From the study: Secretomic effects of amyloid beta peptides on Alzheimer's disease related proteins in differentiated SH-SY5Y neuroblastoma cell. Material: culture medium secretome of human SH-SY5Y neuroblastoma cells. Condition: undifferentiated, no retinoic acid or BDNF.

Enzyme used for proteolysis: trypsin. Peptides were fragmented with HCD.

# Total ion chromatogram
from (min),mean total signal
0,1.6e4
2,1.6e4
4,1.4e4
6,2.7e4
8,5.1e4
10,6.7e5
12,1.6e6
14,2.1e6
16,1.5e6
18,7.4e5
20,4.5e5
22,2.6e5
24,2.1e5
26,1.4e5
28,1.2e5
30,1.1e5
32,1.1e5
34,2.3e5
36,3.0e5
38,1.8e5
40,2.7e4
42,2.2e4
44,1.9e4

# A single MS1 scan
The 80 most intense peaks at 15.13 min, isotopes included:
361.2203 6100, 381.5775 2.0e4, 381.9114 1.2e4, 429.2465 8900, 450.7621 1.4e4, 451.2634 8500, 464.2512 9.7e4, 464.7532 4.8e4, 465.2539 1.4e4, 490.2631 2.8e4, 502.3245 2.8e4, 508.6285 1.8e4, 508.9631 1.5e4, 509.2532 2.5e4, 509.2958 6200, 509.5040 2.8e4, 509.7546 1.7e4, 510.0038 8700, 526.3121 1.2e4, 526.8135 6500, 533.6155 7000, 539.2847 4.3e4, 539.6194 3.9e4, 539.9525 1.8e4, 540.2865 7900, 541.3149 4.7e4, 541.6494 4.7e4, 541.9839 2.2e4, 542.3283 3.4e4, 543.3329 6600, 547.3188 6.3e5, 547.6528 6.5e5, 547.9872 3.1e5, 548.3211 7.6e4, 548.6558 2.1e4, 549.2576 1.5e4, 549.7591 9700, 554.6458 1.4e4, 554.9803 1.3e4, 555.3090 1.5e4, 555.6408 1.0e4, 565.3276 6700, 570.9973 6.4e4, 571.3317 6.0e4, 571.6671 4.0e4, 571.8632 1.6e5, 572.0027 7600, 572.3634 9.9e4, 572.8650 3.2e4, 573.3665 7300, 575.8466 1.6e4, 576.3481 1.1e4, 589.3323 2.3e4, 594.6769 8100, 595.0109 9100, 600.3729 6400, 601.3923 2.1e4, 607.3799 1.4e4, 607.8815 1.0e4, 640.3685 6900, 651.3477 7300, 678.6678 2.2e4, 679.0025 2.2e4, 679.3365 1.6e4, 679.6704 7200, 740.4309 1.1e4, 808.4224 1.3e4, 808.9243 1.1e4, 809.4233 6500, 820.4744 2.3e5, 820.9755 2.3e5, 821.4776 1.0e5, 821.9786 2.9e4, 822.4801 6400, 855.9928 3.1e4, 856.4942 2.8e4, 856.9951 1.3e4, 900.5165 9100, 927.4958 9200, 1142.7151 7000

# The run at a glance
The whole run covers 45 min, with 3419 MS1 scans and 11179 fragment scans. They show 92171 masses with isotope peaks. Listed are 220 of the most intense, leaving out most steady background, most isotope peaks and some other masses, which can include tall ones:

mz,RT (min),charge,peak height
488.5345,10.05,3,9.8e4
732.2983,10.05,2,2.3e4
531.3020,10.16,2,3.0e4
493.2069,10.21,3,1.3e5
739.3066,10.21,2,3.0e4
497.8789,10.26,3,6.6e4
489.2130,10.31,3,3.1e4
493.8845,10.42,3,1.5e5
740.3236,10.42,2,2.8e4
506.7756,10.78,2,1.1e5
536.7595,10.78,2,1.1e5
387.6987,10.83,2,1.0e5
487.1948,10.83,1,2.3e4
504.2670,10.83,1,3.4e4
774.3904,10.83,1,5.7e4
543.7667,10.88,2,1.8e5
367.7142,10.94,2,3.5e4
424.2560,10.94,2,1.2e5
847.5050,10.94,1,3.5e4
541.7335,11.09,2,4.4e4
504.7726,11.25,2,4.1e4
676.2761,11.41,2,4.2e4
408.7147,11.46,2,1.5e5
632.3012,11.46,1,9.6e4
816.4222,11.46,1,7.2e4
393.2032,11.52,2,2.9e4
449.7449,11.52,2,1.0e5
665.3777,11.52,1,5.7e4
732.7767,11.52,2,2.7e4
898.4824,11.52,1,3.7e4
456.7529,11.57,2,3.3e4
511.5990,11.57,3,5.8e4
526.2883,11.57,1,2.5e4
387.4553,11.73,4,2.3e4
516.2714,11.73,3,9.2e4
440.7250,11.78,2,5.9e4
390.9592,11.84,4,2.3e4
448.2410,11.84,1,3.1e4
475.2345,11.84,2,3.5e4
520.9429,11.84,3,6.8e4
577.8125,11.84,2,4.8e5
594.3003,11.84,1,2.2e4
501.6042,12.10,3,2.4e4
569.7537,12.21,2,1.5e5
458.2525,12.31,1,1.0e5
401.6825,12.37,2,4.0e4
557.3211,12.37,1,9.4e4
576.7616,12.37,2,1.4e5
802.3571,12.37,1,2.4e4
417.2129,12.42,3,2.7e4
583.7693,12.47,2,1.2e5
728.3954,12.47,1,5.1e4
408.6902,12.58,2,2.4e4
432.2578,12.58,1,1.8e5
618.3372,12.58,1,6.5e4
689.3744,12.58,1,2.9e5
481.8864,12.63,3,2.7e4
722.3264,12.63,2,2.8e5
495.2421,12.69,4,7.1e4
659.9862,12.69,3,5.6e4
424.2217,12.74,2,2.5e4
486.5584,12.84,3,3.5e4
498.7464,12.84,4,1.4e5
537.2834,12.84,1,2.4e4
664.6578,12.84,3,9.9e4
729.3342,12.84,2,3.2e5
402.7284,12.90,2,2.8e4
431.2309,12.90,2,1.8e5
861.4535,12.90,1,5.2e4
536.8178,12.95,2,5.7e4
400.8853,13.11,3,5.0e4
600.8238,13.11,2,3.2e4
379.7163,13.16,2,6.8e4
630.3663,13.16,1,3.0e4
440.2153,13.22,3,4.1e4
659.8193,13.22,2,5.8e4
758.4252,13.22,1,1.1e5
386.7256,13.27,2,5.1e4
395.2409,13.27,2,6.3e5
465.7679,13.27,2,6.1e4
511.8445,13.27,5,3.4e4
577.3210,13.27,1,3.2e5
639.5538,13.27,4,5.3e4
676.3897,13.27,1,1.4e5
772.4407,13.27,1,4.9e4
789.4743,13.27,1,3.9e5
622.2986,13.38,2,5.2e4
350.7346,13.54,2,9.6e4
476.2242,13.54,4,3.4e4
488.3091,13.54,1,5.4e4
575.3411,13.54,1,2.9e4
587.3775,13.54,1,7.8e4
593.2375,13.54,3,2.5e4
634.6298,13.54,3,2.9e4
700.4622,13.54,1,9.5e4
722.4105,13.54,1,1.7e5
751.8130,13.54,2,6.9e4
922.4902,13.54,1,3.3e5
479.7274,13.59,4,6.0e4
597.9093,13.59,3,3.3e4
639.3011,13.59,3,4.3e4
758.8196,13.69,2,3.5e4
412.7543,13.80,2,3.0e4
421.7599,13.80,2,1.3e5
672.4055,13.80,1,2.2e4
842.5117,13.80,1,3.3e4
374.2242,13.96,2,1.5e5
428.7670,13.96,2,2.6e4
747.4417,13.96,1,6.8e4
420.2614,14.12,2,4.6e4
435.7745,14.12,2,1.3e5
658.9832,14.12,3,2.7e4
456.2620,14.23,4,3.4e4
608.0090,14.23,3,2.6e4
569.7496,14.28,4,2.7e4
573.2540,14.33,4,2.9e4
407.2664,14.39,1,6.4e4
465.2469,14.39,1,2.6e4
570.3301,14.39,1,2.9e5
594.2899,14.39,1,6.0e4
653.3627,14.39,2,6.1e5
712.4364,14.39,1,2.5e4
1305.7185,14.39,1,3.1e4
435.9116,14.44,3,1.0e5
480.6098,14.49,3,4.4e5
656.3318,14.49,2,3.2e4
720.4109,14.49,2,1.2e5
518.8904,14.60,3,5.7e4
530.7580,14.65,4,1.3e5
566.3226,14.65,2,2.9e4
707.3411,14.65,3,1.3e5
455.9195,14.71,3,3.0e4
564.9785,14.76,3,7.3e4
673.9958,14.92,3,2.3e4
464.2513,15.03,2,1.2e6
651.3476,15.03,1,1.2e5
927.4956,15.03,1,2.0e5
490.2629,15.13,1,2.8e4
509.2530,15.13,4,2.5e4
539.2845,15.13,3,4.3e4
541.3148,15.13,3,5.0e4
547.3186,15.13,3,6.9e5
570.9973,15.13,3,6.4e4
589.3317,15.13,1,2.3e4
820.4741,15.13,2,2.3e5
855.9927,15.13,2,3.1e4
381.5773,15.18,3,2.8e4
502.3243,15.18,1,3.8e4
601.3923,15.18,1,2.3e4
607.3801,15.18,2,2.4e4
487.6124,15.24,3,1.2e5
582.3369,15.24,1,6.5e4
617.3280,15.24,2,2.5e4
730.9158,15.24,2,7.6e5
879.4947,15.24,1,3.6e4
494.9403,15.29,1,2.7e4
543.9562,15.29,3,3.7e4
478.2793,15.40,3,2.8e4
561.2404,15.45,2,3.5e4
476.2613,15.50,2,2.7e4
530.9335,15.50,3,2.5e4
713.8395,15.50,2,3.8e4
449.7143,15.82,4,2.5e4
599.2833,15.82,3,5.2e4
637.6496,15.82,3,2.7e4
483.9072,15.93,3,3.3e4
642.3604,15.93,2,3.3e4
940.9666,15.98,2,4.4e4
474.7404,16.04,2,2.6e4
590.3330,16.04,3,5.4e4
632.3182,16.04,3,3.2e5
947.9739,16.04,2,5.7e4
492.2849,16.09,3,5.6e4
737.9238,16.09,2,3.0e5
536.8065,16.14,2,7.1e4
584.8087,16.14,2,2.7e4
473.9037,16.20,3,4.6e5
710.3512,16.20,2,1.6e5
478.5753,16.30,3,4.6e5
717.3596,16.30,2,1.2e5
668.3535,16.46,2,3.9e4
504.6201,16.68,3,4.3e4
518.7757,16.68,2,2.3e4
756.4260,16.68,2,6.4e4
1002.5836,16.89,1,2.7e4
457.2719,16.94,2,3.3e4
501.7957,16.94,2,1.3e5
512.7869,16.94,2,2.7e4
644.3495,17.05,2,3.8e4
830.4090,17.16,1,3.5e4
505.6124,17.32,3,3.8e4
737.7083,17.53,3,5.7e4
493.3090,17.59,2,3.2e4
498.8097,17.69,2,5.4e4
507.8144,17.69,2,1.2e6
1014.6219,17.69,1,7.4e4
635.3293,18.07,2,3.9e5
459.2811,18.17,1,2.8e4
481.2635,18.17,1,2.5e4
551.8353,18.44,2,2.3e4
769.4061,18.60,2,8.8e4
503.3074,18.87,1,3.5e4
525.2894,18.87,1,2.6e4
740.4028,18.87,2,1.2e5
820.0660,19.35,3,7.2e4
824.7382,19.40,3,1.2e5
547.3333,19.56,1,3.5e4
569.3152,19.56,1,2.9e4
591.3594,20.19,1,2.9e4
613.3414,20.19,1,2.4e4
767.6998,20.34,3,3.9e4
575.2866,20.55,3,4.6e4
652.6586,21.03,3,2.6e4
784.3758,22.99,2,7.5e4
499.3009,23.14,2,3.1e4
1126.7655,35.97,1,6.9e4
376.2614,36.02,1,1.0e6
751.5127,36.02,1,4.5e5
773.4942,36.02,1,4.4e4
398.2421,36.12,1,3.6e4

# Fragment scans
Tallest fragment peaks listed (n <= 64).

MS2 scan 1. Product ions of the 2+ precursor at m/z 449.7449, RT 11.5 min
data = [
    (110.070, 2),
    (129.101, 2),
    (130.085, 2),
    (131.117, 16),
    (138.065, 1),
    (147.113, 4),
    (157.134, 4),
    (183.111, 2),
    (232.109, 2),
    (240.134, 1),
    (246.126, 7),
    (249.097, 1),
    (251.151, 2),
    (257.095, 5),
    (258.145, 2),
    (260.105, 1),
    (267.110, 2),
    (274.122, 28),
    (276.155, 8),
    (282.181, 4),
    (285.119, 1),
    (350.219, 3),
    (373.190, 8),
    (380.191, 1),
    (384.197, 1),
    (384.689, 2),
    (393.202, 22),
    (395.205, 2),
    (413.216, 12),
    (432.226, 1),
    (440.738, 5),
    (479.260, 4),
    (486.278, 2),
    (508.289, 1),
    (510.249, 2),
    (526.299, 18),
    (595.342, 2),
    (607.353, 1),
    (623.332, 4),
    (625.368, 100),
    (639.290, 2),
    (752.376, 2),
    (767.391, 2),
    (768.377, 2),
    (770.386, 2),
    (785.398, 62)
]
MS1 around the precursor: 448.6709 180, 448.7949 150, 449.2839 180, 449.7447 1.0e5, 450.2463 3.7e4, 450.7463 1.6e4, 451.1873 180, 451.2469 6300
Possible sequences: {"LC(+57.02)VLHEK": "99%"}
Explained peaks: 625.368 = y5, 785.398 = y6, 274.122 = b2, 393.202 = y6(2+), 526.299 = y4, 413.216 = y3, 276.155 = y2, 373.190 = b3, 246.126 = a2, 440.738 = parent-18(2+), 623.332 = b5, 147.113 = y1, 479.260 = int(VLHE), 350.219 = int(VLH), 767.391 = y6-18, 129.101 = y1-18, 258.145 = y2-18, 110.070 = immonium H, 251.151 = int(LH), 752.376 = b6, 267.110 = int(HE), 395.205 = y3-18, 595.342 = a5, 384.689 = y6-17(2+), 768.377 = y6-17, 486.278 = b4, 510.249 = int(C(+57.02)VLH), 130.085 = y1-17, 508.289 = y4-18, 380.191 = int(LHE), 249.097 = int(HE-18), 260.105 = int(C(+57.02)V), 607.353 = y5-18, 384.197 = y6-18(2+)

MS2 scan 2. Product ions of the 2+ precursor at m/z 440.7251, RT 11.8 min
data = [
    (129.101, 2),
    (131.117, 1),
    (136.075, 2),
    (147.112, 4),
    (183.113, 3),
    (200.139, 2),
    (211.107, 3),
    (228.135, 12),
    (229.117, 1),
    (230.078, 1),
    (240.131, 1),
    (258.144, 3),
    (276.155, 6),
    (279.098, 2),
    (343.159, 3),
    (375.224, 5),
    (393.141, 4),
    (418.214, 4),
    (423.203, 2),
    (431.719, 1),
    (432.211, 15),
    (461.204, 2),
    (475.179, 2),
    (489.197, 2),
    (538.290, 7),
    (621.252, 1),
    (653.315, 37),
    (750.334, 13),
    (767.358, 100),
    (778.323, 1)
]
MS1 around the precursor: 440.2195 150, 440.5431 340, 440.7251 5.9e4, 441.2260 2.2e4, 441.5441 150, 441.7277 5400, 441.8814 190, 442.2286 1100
Possible sequences: {"INDYVEK": "99%"}
Explained peaks: 767.358 = y6, 653.315 = y5, 432.211 = parent-17(2+), 750.334 = y6-17, 228.135 = b2, 538.290 = y4, 276.155 = y2, 375.224 = y3, 147.112 = y1, 393.141 = int(NDY), 211.107 = b2-17, 258.144 = y2-18, 343.159 = b3, 129.101 = y1-18, 200.139 = a2, 279.098 = int(DY), 136.075 = immonium Y, 489.197 = b4-17, 431.719 = parent-18(2+), 230.078 = int(ND), 229.117 = int(VE)

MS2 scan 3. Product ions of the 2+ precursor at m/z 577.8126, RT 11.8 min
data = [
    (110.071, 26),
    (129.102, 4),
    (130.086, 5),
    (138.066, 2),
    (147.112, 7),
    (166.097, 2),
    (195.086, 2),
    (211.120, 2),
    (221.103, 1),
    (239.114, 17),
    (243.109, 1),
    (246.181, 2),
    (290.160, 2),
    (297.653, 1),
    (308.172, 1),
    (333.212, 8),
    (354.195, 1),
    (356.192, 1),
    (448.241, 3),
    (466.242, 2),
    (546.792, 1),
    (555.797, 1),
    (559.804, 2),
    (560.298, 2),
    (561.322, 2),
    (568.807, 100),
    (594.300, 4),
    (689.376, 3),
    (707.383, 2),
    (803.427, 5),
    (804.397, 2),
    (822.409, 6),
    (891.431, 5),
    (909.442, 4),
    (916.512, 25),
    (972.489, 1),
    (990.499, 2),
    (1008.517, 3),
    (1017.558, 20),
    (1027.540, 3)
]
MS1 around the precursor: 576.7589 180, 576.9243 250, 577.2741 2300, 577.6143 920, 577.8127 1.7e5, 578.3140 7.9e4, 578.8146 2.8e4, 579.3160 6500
Possible sequences: {"HTLNQIDSVK": "99%"}
Explained peaks: 568.807 = parent-18(2+), 110.071 = immonium H, 916.512 = y8, 1017.558 = y9, 239.114 = b2, 333.212 = y3, 147.112 = y1, 822.409 = b7, 891.431 = b8-18, 803.427 = y7, 130.086 = y1-17, 594.300 = b5, 129.102 = y1-18, 909.442 = b8, 1008.517 = b9, 448.241 = y4, 689.376 = y6, 990.499 = b9-18, 804.397 = b7-18, 707.383 = b6, 211.120 = a2, 466.242 = b4, 246.181 = y2, 561.322 = y5, 354.195 = b6(2+), 297.653 = b5(2+), 356.192 = int(LNQ), 243.109 = int(NQ), 221.103 = b2-18

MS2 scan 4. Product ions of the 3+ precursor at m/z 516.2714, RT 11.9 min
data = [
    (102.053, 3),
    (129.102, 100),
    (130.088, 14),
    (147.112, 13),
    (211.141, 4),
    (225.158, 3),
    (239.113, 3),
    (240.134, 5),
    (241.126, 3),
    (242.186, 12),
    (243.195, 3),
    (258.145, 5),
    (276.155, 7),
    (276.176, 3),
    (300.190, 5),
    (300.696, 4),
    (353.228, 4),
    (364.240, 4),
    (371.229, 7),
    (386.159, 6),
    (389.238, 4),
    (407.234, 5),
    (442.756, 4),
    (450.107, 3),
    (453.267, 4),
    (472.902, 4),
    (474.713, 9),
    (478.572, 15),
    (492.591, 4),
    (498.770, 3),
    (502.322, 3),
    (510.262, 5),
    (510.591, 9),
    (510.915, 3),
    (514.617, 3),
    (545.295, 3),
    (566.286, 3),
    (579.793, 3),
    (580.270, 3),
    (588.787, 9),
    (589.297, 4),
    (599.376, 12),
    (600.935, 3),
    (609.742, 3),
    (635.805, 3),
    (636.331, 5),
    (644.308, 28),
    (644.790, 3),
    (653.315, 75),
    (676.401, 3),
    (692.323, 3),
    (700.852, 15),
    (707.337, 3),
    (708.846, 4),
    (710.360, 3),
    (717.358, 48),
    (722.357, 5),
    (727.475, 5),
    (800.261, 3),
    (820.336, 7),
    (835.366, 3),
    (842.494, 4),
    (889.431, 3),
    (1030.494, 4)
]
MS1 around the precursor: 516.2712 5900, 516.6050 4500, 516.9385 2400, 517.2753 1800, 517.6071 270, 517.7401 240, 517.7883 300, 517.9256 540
Possible sequences: {"LKEC(+57.02)C(+57.02)EKPLLEK": "99%"}
Explained peaks: 129.102 = y1-18, 653.315 = y10(2+), 717.358 = y11(2+), 644.308 = y10-18(2+), 700.852 = b11(2+), 130.088 = y1-17, 147.112 = y1, 599.376 = y5, 242.186 = b2, 510.591 = parent-17(3+), 474.713 = b7(2+), 588.787 = y9(2+), 371.229 = b3, 276.155 = y2, 820.336 = b6, 258.145 = y2-18, 727.475 = y6, 300.190 = y5(2+), 510.262 = parent-18(3+), 636.331 = b10(2+), 389.238 = y3, 364.240 = y6(2+), 708.846 = y11-17(2+), 502.322 = y4, 450.107 = int(EC(+57.02)C(+57.02)), 579.793 = b9(2+), 580.270 = y9-17(2+), 644.790 = y10-17(2+), 692.323 = b11-17(2+), 225.158 = b2-17

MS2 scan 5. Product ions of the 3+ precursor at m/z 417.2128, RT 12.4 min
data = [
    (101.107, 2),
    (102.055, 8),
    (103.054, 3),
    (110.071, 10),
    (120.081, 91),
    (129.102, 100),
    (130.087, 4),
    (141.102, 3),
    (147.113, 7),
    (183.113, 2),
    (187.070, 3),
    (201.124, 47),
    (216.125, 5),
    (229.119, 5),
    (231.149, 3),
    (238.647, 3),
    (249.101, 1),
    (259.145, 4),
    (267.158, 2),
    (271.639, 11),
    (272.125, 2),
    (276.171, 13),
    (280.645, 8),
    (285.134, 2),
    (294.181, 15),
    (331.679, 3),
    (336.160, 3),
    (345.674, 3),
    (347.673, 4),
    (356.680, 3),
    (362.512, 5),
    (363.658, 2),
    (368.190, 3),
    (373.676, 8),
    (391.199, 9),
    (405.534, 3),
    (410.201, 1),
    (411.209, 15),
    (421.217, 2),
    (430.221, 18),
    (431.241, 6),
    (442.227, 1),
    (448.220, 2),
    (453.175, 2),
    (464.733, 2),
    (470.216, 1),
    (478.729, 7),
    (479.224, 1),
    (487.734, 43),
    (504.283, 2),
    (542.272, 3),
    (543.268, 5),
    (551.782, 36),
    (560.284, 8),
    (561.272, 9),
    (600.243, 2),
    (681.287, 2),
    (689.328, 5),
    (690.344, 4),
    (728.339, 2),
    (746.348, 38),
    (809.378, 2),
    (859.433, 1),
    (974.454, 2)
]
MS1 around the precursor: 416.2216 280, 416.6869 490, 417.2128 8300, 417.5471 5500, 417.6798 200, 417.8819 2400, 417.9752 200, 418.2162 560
Possible sequences: {"FKDLGEEHFK": "99%"}
Explained peaks: 129.102 = y1-18, 120.081 = immonium F, 201.124 = int(DL-28), 487.734 = y8(2+), 746.348 = y6, 551.782 = y9(2+), 430.221 = y7(2+), 294.181 = y2, 411.209 = parent-18(3+), 276.171 = b2, 271.639 = y4-18(2+), 110.071 = immonium H, 391.199 = b3, 280.645 = y4(2+), 560.284 = y4, 373.676 = y6(2+), 102.055 = immonium E, 478.729 = b8(2+), 147.113 = y1, 431.241 = y3, 216.125 = y3(2+), 229.119 = int(DL), 543.268 = y9-17(2+), 689.328 = y5, 130.087 = y1-17, 690.344 = b6, 259.145 = b2-17, 345.674 = b6(2+), 336.160 = y5-18(2+), 542.272 = y4-18, 368.190 = y9(3+), 728.339 = y6-18, 421.217 = y7-18(2+), 974.454 = y8, 453.175 = int(GEEH), 101.107 = immonium K, 285.134 = int(HF), 504.283 = b4, 410.201 = b7(2+), 470.216 = b8-17(2+), 479.224 = y8-17(2+), 859.433 = y7

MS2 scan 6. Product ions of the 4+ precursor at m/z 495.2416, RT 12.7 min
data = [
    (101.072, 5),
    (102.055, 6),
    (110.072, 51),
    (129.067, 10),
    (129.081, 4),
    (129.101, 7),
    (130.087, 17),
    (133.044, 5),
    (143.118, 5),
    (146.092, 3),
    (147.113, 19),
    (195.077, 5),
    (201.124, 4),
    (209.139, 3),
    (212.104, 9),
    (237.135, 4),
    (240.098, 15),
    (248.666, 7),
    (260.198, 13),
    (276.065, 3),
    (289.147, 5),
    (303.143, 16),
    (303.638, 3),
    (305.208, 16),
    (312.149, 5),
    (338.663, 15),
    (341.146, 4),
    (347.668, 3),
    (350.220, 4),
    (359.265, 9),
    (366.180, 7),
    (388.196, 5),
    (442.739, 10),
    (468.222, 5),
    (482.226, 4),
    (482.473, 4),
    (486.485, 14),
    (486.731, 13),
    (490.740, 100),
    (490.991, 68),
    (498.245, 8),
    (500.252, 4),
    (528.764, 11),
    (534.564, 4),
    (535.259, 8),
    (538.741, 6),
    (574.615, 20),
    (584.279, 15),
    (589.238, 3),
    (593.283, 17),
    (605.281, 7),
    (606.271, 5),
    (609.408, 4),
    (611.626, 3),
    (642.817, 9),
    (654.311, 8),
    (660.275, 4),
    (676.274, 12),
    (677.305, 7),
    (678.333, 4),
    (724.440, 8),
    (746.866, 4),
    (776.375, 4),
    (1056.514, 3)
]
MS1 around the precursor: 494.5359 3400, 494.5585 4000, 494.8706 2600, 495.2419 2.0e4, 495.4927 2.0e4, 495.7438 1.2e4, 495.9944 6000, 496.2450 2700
Possible sequences: {"QQTQHAVEGDC(+57.02)DIHVLK": "99%"}
Explained peaks: 490.740 = parent-18(4+), 490.991 = parent-17(4+), 110.072 = immonium H, 574.615 = y15(3+), 147.113 = y1, 130.087 = y1-17, 593.283 = y10(2+), 303.143 = b5-18(2+), 305.208 = y5(2+), 338.663 = b6-18(2+), 584.279 = y10-18(2+), 240.098 = b2-17, 260.198 = y2, 676.274 = b12-18(2+), 528.764 = y9(2+), 442.739 = y7(2+), 359.265 = y3, 642.817 = y11(2+), 724.440 = y6, 498.245 = y13(3+), 366.180 = int(DIH), 248.666 = y4(2+), 605.281 = b5-18, 677.305 = b6-17, 129.101 = y1-18, 538.741 = b10-18(2+), 102.055 = immonium E, 101.072 = a1, 133.044 = immonium C(cam), 468.222 = b4-18, 388.196 = b7-18(2+), 606.271 = b5-17, 312.149 = b5(2+), 341.146 = b3-17, 350.220 = int(IHV), 746.866 = y13(2+), 237.135 = int(HV), 609.408 = y5, 776.375 = b7-17, 500.252 = y8(2+), 678.333 = y12(2+), 1056.514 = y9, 209.139 = int(HV-28), 347.668 = b6(2+), 276.065 = int(DC(+57.02)), 303.638 = b5-17(2+)

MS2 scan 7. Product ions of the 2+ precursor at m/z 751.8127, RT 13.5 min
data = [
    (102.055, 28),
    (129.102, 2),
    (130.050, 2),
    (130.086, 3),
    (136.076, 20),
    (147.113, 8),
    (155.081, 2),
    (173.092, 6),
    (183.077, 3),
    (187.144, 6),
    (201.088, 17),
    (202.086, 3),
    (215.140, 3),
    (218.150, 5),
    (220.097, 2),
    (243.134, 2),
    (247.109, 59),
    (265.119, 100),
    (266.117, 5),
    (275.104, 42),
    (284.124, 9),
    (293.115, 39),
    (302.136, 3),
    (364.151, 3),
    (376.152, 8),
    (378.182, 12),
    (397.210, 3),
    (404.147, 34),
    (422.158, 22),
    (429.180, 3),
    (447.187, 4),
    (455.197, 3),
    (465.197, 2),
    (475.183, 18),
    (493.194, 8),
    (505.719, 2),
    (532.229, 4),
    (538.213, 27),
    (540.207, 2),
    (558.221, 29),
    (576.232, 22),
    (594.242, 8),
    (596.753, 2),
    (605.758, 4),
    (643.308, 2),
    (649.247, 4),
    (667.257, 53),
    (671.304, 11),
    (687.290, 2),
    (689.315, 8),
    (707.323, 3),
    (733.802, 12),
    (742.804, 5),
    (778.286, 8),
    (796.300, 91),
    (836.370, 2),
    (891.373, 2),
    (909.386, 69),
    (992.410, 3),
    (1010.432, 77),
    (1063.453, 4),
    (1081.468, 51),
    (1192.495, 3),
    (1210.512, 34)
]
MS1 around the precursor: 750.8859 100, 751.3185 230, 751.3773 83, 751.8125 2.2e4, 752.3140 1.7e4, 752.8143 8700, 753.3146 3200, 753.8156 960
Possible sequences: {"EYEATLEEC(+57.02)C(+57.02)AK": "99%"}
Explained peaks: 265.119 = a2, 796.300 = y6, 1010.432 = y8, 909.386 = y7, 667.257 = y5, 1081.468 = y9, 275.104 = b2-18, 293.115 = b2, 404.147 = b3-18, 1210.512 = y10, 102.055 = a1, 538.213 = y4, 422.158 = b3, 576.232 = b5-18, 136.076 = immonium Y, 475.183 = b4-18, 201.088 = int(EA), 378.182 = y3, 284.124 = int(EAT-18), 778.286 = y6-18, 689.315 = b6-18, 594.242 = b5, 147.113 = y1, 493.194 = b4, 173.092 = int(AT), 187.144 = int(TL-28), 218.150 = y2, 742.804 = parent-18(2+), 605.758 = y10(2+), 1063.453 = y9-18, 649.247 = y5-18, 532.229 = y9-18(2+), 302.136 = int(EAT), 364.151 = int(YEA), 707.323 = b6, 215.140 = int(TL), 130.086 = y1-17, 1192.495 = y10-18, 183.077 = int(EA-18), 455.197 = y7(2+), 596.753 = y10-18(2+), 505.719 = y8(2+), 243.134 = int(LE), 465.197 = a4, 836.370 = b7, 129.102 = y1-18, 891.373 = y7-18, 687.290 = y11(2+), 155.081 = int(AT-18)

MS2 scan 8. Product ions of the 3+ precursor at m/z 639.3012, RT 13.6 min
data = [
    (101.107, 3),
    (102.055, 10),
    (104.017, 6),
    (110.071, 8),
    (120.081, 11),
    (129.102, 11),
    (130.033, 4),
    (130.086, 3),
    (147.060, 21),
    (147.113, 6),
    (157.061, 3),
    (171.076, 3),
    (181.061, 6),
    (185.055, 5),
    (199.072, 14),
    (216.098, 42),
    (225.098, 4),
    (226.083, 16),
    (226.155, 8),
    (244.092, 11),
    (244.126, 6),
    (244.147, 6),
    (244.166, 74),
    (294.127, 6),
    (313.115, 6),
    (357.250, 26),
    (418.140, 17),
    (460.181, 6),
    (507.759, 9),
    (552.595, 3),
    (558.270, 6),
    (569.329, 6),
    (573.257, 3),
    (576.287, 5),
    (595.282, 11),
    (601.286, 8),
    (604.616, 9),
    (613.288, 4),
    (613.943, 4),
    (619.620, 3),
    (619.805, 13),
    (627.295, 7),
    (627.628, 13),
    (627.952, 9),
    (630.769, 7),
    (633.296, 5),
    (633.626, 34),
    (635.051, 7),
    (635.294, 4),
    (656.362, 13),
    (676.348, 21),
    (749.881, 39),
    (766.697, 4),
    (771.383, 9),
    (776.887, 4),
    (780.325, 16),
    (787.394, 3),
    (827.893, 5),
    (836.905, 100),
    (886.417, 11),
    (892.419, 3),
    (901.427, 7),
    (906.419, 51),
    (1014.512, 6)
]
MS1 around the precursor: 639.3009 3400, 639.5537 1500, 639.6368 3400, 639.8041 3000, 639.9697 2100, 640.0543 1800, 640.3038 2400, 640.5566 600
Possible sequences: {"NEC(+71.04)FLSHKDDSPDLPK": "90%"}
Explained peaks: 836.905 = y14(2+), 244.166 = y2, 216.098 = a2, 749.881 = y13(2+), 633.626 = parent-17(3+), 357.250 = y3, 676.348 = y12(2+), 418.140 = b3, 226.083 = b2-18, 780.325 = b13(2+), 656.362 = y6, 619.805 = y11(2+), 120.081 = immonium F, 129.102 = y1-18, 886.417 = y8, 244.092 = b2, 102.055 = immonium E, 771.383 = y7, 507.759 = y9(2+), 601.286 = y15(3+), 226.155 = y2-18, 110.071 = immonium H, 901.427 = y15(2+), 630.769 = b10(2+), 558.270 = y14(3+), 147.113 = y1, 569.329 = y5, 1014.512 = y9, 576.287 = y10(2+), 827.893 = y14-18(2+), 633.296 = parent-18(3+), 225.098 = int(SH), 892.419 = y15-18(2+), 573.257 = b9(2+), 130.086 = y1-17, 101.107 = immonium K

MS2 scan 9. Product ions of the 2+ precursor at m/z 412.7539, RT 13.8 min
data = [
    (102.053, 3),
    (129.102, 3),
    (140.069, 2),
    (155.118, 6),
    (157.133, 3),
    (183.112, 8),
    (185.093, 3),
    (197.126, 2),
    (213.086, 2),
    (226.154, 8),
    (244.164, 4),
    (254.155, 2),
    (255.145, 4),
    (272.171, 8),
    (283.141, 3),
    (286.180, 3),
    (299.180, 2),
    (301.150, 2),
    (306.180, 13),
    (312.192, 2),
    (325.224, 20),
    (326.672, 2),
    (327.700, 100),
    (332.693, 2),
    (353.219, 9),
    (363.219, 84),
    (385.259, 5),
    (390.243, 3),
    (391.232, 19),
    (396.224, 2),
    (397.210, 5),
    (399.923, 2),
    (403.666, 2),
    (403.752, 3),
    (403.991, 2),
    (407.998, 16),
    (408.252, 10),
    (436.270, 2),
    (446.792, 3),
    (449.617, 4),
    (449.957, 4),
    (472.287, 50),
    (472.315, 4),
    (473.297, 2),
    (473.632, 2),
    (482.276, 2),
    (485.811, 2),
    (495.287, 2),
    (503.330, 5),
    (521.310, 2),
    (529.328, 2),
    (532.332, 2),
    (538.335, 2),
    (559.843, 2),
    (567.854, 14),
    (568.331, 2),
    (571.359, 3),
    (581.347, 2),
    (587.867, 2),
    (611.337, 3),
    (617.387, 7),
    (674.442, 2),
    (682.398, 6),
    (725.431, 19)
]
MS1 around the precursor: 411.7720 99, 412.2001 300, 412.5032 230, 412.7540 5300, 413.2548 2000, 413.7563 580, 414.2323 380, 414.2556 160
Possible sequences: {"VAT(-18.01)VSLPR": "90%"}
Explained peaks: 327.700 = y6(2+), 363.219 = y7(2+), 472.287 = y4, 325.224 = a4, 725.431 = y7, 353.219 = b4, 272.171 = y2, 183.112 = int(T(-18.01)V), 226.154 = a3, 155.118 = int(T(-18.01)V-28), 385.259 = y3, 255.145 = y2-17, 286.180 = y5(2+), 571.359 = y5, 403.752 = parent-18(2+)

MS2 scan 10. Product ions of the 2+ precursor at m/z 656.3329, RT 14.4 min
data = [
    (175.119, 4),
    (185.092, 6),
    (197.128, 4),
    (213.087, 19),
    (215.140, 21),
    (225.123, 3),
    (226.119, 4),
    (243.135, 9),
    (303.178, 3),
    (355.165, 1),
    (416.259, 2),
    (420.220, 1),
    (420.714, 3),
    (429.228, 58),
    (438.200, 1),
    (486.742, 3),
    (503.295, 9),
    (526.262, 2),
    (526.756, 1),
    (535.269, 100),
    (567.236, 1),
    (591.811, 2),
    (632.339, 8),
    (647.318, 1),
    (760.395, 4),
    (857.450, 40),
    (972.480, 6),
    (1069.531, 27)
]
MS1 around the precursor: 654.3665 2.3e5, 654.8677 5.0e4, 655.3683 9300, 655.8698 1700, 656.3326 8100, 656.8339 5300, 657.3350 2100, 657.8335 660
Possible sequences: {"ELPDPQESIQR": "99%"}
Explained peaks: 535.269 = y9(2+), 429.228 = y7(2+), 857.450 = y7, 1069.531 = y9, 215.140 = a2, 213.087 = int(PD), 243.135 = b2, 503.295 = y4, 632.339 = y5, 185.092 = int(PD-28), 972.480 = y8, 760.395 = y6, 226.119 = int(PQ), 175.119 = y1, 486.742 = y8(2+), 225.123 = b2-18, 303.178 = y2, 420.714 = y7-17(2+), 591.811 = y10(2+), 526.262 = y9-18(2+), 416.259 = y3, 526.756 = y9-17(2+), 420.220 = y7-18(2+), 438.200 = int(PDPQ)

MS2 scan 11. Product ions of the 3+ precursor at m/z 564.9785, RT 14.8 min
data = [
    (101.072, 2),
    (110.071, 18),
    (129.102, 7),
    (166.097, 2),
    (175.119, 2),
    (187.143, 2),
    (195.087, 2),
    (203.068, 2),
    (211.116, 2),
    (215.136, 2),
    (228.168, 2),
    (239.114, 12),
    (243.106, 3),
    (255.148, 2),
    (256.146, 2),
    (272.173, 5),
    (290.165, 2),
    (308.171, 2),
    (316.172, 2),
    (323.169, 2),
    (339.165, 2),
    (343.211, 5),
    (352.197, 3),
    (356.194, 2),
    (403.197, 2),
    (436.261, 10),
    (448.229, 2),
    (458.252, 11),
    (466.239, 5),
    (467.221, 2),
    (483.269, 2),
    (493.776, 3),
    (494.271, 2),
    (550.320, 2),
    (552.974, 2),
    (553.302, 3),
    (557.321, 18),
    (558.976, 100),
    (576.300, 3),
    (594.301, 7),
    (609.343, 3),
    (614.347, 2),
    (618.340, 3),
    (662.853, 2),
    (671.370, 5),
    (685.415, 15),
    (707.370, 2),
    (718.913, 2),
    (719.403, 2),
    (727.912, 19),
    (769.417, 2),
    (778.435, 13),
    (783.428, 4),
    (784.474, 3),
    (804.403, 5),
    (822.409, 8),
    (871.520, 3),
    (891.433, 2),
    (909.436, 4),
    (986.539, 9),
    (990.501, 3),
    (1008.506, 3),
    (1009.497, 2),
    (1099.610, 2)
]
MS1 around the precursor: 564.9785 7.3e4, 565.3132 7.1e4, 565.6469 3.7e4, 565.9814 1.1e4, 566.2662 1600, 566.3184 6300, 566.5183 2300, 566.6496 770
Against scan 3, this peptide measures about 538.30 Da heavier. The peaks in common include scan 3's b2, b4, b5, b6, b7, b8 and b9. Shifted by that mass: scan 3's y1 to 685.415 (y5 here), y2 to 784.474 (y6 here), y3 to 871.520 (y7 here), y4 to 986.539 (y8 here), y5 to 1099.610 (y9 here).
Possible sequences: {"HTLNQIDSVKVWPR": "99%"}
Explained peaks: 558.976 = parent-18(3+), 727.912 = y12(2+), 557.321 = y4, 110.071 = immonium H, 685.415 = y5, 778.435 = y13(2+), 239.114 = b2, 458.252 = y3, 436.261 = y7(2+), 986.539 = y8, 822.409 = b7, 594.301 = b5, 671.370 = y11(2+), 804.403 = b7-18, 343.211 = y5(2+), 272.173 = y2, 466.239 = b4, 909.436 = b8, 871.520 = y7, 784.474 = y6, 1008.506 = b9, 352.197 = b3, 990.501 = b9-18, 609.343 = b11-18(2+), 576.300 = b5-18, 493.776 = y8(2+), 618.340 = b11(2+), 891.433 = b8-18, 101.072 = immonium Q, 614.347 = y10(2+), 662.853 = y11-17(2+), 719.403 = y12-17(2+), 769.417 = y13-18(2+), 255.148 = y2-17, 175.119 = y1, 550.320 = y9(2+), 707.370 = b6, 211.116 = a2, 1099.610 = y9, 448.229 = b4-18, 718.913 = y12-18(2+), 203.068 = int(DS), 356.194 = int(LNQ), 403.197 = b7-17(2+)

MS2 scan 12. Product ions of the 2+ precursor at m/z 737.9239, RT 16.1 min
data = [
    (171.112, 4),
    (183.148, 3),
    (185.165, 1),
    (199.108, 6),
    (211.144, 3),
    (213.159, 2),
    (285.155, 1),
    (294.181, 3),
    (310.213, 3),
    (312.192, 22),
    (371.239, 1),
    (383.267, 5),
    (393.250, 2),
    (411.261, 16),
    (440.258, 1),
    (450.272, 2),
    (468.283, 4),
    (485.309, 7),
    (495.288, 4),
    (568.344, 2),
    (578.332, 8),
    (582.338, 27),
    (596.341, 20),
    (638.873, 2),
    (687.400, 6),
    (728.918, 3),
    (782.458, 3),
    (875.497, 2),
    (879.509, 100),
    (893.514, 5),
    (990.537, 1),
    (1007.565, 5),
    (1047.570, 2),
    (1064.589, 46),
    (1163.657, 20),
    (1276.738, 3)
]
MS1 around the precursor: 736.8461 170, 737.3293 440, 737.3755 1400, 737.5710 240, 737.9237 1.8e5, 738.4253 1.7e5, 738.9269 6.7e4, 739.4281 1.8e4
Possible sequences: {"TPIVGQPSIPGGPVR": "99%"}
Explained peaks: 879.509 = y9, 1064.589 = y11, 582.338 = y6, 312.192 = b3, 596.341 = b6, 1163.657 = y12, 411.261 = b4, 578.332 = b6-18, 687.400 = y14(2+), 199.108 = b2, 1007.565 = y10, 383.267 = a4, 893.514 = b9, 171.112 = a2, 468.283 = b5, 728.918 = parent-18(2+), 782.458 = y8, 310.213 = int(PIV), 211.144 = int(PI), 1276.738 = y13, 183.148 = int(PI-28), 294.181 = b3-18, 638.873 = y13(2+), 393.250 = b4-18, 213.159 = int(IV), 450.272 = b5-18, 875.497 = b9-18, 568.344 = a6, 440.258 = y9(2+), 285.155 = int(VGQ), 990.537 = y10-17, 185.165 = int(IV-28), 371.239 = y3

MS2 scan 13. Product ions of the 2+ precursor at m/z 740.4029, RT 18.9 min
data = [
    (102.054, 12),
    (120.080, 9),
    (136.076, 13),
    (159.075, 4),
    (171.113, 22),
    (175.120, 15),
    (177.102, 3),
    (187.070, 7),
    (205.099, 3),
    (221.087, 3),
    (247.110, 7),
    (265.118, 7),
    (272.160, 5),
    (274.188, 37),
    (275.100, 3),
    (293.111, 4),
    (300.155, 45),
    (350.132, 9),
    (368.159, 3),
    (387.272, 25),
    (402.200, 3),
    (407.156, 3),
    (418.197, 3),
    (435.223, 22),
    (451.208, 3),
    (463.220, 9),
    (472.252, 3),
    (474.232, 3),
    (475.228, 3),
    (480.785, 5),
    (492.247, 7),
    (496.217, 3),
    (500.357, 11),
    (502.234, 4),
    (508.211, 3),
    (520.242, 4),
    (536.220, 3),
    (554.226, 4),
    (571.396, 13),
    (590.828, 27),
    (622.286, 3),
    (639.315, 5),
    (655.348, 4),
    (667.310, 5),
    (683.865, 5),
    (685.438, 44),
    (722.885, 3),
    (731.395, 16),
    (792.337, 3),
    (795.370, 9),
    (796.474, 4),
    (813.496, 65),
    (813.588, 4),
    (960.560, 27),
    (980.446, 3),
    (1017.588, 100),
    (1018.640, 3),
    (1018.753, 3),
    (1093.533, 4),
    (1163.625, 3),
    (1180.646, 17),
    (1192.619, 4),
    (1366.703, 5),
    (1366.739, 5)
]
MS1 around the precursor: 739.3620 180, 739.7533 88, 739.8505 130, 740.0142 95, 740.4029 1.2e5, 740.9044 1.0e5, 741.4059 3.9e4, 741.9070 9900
Possible sequences: {"LGEYGFQNALIVR": "99%"}
Explained peaks: 1017.588 = y9, 813.496 = y7, 300.155 = b3, 685.438 = y6, 274.188 = y2, 590.828 = y10(2+), 960.560 = y8, 387.272 = y3, 171.113 = b2, 435.223 = a4, 1180.646 = y10, 731.395 = parent-18(2+), 175.120 = y1, 571.396 = y5, 136.076 = immonium Y, 102.054 = immonium E, 500.357 = y4, 795.370 = b7, 120.080 = immonium F, 463.220 = b4, 492.247 = a5, 187.070 = int(GE), 683.865 = y12(2+), 272.160 = a3, 480.785 = y8(2+), 639.315 = a6, 1366.703 = y12, 667.310 = b6, 520.242 = b5, 502.234 = b5-18, 1093.533 = b10, 655.348 = y11(2+), 796.474 = y7-17, 205.099 = int(GF), 496.217 = int(YGFQ), 368.159 = int(YGF), 980.446 = b9, 407.156 = int(GEYG), 1163.625 = y10-17, 177.102 = int(GF-28)

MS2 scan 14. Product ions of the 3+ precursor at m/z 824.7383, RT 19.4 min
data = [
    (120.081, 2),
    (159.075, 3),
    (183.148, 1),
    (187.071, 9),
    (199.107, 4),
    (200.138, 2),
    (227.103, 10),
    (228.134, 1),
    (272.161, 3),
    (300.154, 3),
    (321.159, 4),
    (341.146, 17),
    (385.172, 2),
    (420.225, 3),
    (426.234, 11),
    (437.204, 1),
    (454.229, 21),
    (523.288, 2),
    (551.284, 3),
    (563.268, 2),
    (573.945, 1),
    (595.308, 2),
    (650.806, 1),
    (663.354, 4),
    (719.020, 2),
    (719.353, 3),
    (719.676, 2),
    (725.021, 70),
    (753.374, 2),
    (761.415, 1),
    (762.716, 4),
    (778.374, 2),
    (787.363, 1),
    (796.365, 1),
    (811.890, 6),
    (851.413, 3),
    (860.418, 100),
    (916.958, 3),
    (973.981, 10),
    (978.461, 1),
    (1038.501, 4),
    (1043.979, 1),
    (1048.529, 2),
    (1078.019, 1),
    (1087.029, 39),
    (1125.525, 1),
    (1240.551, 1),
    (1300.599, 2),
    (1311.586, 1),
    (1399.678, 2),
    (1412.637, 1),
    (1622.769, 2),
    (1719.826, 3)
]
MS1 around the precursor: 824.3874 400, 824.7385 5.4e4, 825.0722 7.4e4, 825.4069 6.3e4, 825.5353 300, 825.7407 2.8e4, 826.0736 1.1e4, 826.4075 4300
Possible sequences: {"DAIPENLPPLTADFAEDKDVC(+71.04)K": "75%"}
Explained peaks: 860.418 = y15(2+), 725.021 = y19(3+), 1087.029 = y19(2+), 454.229 = int(IPEN), 341.146 = int(PEN), 973.981 = y17(2+), 227.103 = int(PE), 187.071 = b2, 811.890 = y14(2+), 762.716 = y20(3+), 199.107 = int(PE-28), 1038.501 = y18(2+), 321.159 = y2, 663.354 = y5, 272.161 = a3, 916.958 = y16(2+), 159.075 = a2, 551.284 = int(PENLP), 851.413 = y15-18(2+), 420.225 = y3, 300.154 = b3, 1719.826 = y15, 595.308 = int(PPLTAD), 778.374 = y6, 1622.769 = y14, 753.374 = b7, 563.268 = y9(2+), 120.081 = immonium F, 200.138 = int(NL-28), 1412.637 = y12, 228.134 = int(NL), 1078.019 = y19-18(2+), 1125.525 = y9, 978.461 = y8, 1311.586 = y11, 1240.551 = y10

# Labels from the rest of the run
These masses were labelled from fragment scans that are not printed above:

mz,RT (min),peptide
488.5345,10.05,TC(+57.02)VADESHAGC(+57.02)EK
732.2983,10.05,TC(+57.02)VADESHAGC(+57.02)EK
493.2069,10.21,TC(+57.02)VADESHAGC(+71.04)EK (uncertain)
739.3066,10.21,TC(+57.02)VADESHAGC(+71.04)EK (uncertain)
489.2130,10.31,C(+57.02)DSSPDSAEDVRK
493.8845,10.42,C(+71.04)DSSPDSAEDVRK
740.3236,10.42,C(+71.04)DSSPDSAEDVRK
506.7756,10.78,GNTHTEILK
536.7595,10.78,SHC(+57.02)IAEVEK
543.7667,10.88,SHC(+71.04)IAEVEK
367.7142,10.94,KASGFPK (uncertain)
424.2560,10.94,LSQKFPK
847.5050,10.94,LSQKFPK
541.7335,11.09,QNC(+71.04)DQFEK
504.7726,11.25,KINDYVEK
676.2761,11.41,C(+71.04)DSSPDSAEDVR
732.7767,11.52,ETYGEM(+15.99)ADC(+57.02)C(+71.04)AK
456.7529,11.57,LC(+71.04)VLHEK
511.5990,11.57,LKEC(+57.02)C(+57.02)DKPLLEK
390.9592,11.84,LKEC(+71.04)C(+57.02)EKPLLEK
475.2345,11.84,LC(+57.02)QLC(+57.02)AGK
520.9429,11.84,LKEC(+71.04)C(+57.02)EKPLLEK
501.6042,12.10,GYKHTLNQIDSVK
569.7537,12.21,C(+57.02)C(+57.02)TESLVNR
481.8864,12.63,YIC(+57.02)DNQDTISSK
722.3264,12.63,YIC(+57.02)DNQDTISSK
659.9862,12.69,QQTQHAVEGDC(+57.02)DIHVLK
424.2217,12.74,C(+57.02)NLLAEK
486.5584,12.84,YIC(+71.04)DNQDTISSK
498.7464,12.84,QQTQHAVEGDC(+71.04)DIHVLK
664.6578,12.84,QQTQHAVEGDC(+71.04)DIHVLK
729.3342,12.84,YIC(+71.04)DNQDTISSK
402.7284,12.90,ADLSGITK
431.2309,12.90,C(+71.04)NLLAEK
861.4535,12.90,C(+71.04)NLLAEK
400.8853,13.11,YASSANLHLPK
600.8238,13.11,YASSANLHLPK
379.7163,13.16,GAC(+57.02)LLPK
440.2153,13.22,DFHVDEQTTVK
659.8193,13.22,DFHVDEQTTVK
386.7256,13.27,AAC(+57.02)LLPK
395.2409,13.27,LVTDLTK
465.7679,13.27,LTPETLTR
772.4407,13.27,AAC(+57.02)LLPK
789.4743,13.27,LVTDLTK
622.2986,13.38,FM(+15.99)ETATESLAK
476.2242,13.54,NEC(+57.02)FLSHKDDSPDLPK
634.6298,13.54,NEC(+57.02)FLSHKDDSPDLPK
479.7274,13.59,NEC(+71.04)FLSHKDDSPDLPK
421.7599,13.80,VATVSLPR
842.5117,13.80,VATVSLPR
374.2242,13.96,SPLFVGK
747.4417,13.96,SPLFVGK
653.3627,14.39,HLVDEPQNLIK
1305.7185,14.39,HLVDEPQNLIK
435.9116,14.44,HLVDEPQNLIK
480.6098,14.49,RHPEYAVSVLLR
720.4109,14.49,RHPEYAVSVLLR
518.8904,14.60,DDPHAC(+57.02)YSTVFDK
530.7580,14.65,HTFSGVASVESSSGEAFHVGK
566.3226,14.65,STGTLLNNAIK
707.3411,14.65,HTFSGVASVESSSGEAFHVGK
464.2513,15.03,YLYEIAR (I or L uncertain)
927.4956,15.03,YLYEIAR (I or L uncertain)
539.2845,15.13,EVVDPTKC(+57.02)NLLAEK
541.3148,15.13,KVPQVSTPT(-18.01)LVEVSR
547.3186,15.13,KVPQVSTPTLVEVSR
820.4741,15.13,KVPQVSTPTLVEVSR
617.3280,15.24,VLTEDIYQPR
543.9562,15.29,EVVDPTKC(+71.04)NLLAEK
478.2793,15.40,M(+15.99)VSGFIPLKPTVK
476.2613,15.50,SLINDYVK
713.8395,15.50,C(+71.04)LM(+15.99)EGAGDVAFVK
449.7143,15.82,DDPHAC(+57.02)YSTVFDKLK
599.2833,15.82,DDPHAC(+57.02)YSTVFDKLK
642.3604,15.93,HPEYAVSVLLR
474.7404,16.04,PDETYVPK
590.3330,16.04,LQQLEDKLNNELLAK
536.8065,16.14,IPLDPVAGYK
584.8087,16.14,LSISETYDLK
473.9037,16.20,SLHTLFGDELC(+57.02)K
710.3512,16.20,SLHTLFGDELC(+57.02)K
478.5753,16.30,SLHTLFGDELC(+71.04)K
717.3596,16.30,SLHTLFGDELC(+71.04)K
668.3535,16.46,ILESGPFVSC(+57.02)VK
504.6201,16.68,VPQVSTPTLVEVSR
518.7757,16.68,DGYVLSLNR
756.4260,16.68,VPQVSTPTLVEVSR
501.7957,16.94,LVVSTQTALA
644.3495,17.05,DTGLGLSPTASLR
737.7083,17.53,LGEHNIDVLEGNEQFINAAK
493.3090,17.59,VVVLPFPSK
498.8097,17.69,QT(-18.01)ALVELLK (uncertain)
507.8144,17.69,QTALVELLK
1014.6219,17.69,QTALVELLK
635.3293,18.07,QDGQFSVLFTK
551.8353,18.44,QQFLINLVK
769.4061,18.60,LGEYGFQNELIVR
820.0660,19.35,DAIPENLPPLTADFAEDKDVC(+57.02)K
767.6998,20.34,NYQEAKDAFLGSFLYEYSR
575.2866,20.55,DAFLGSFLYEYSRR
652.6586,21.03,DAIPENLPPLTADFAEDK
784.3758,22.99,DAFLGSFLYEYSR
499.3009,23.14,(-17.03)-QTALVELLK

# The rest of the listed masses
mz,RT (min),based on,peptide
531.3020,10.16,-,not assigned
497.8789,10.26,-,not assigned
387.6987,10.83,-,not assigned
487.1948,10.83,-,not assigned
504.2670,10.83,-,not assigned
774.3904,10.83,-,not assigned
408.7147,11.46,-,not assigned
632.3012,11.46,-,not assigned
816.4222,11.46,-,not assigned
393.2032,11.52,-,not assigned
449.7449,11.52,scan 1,LC(+57.02)VLHEK
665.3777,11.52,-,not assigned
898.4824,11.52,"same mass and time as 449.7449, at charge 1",LC(+57.02)VLHEK
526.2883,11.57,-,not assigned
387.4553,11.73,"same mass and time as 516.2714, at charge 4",LKEC(+57.02)C(+57.02)EKPLLEK
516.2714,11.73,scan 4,LKEC(+57.02)C(+57.02)EKPLLEK
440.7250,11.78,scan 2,INDYVEK
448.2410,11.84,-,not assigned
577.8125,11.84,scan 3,HTLNQIDSVK
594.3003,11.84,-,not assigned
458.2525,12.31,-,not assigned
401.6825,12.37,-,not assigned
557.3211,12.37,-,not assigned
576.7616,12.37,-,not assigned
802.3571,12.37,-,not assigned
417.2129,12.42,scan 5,FKDLGEEHFK
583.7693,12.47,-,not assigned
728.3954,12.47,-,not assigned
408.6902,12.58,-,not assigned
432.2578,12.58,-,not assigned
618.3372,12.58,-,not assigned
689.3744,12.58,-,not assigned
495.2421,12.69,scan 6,QQTQHAVEGDC(+57.02)DIHVLK
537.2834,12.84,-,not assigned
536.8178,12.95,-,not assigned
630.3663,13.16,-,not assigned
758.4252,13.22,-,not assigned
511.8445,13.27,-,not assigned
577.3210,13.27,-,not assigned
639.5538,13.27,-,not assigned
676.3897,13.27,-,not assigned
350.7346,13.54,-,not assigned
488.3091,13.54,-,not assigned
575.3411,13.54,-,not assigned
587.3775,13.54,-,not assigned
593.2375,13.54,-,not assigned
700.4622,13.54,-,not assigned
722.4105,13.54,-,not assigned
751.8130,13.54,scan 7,EYEATLEEC(+57.02)C(+57.02)AK
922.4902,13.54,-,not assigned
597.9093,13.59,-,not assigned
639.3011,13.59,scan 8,NEC(+71.04)FLSHKDDSPDLPK
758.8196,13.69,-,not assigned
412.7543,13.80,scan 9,VAT(-18.01)VSLPR
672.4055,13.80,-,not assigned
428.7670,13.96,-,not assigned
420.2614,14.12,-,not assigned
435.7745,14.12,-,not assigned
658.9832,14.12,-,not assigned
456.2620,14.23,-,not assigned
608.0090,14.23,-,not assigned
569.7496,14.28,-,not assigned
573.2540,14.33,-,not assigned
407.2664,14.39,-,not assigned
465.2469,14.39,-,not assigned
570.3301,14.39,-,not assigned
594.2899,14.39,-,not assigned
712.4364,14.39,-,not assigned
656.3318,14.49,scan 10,ELPDPQESIQR
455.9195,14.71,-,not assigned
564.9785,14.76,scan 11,HTLNQIDSVKVWPR
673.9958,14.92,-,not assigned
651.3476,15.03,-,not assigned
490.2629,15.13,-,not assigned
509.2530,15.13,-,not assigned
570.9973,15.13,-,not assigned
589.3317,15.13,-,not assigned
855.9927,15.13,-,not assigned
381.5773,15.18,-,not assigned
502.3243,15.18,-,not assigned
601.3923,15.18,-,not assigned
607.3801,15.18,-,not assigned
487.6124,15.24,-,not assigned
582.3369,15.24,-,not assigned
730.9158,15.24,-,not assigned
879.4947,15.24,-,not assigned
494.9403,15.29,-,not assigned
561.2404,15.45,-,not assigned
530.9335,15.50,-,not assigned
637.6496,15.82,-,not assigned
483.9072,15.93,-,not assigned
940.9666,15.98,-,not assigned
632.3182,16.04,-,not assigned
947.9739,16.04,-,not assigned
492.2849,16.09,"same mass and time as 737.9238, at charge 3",TPIVGQPSIPGGPVR
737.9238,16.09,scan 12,TPIVGQPSIPGGPVR
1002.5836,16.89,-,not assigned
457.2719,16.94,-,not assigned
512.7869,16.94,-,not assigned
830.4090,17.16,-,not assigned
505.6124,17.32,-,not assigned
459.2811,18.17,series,"probably a PEG-type polymer or detergent, one of a series 44.026 Da apart in neutral mass"
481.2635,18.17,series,"probably a PEG-type polymer or detergent, one of a series 44.026 Da apart in neutral mass"
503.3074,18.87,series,"probably a PEG-type polymer or detergent, one of a series 44.026 Da apart in neutral mass"
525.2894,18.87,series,"probably a PEG-type polymer or detergent, one of a series 44.026 Da apart in neutral mass"
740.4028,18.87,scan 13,LGEYGFQNALIVR
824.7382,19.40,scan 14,DAIPENLPPLTADFAEDKDVC(+71.04)K (uncertain)
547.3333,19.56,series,"probably a PEG-type polymer or detergent, one of a series 44.026 Da apart in neutral mass"
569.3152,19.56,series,"probably a PEG-type polymer or detergent, one of a series 44.026 Da apart in neutral mass"
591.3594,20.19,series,"probably a PEG-type polymer or detergent, one of a series 44.026 Da apart in neutral mass"
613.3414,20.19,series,"probably a PEG-type polymer or detergent, one of a series 44.026 Da apart in neutral mass"
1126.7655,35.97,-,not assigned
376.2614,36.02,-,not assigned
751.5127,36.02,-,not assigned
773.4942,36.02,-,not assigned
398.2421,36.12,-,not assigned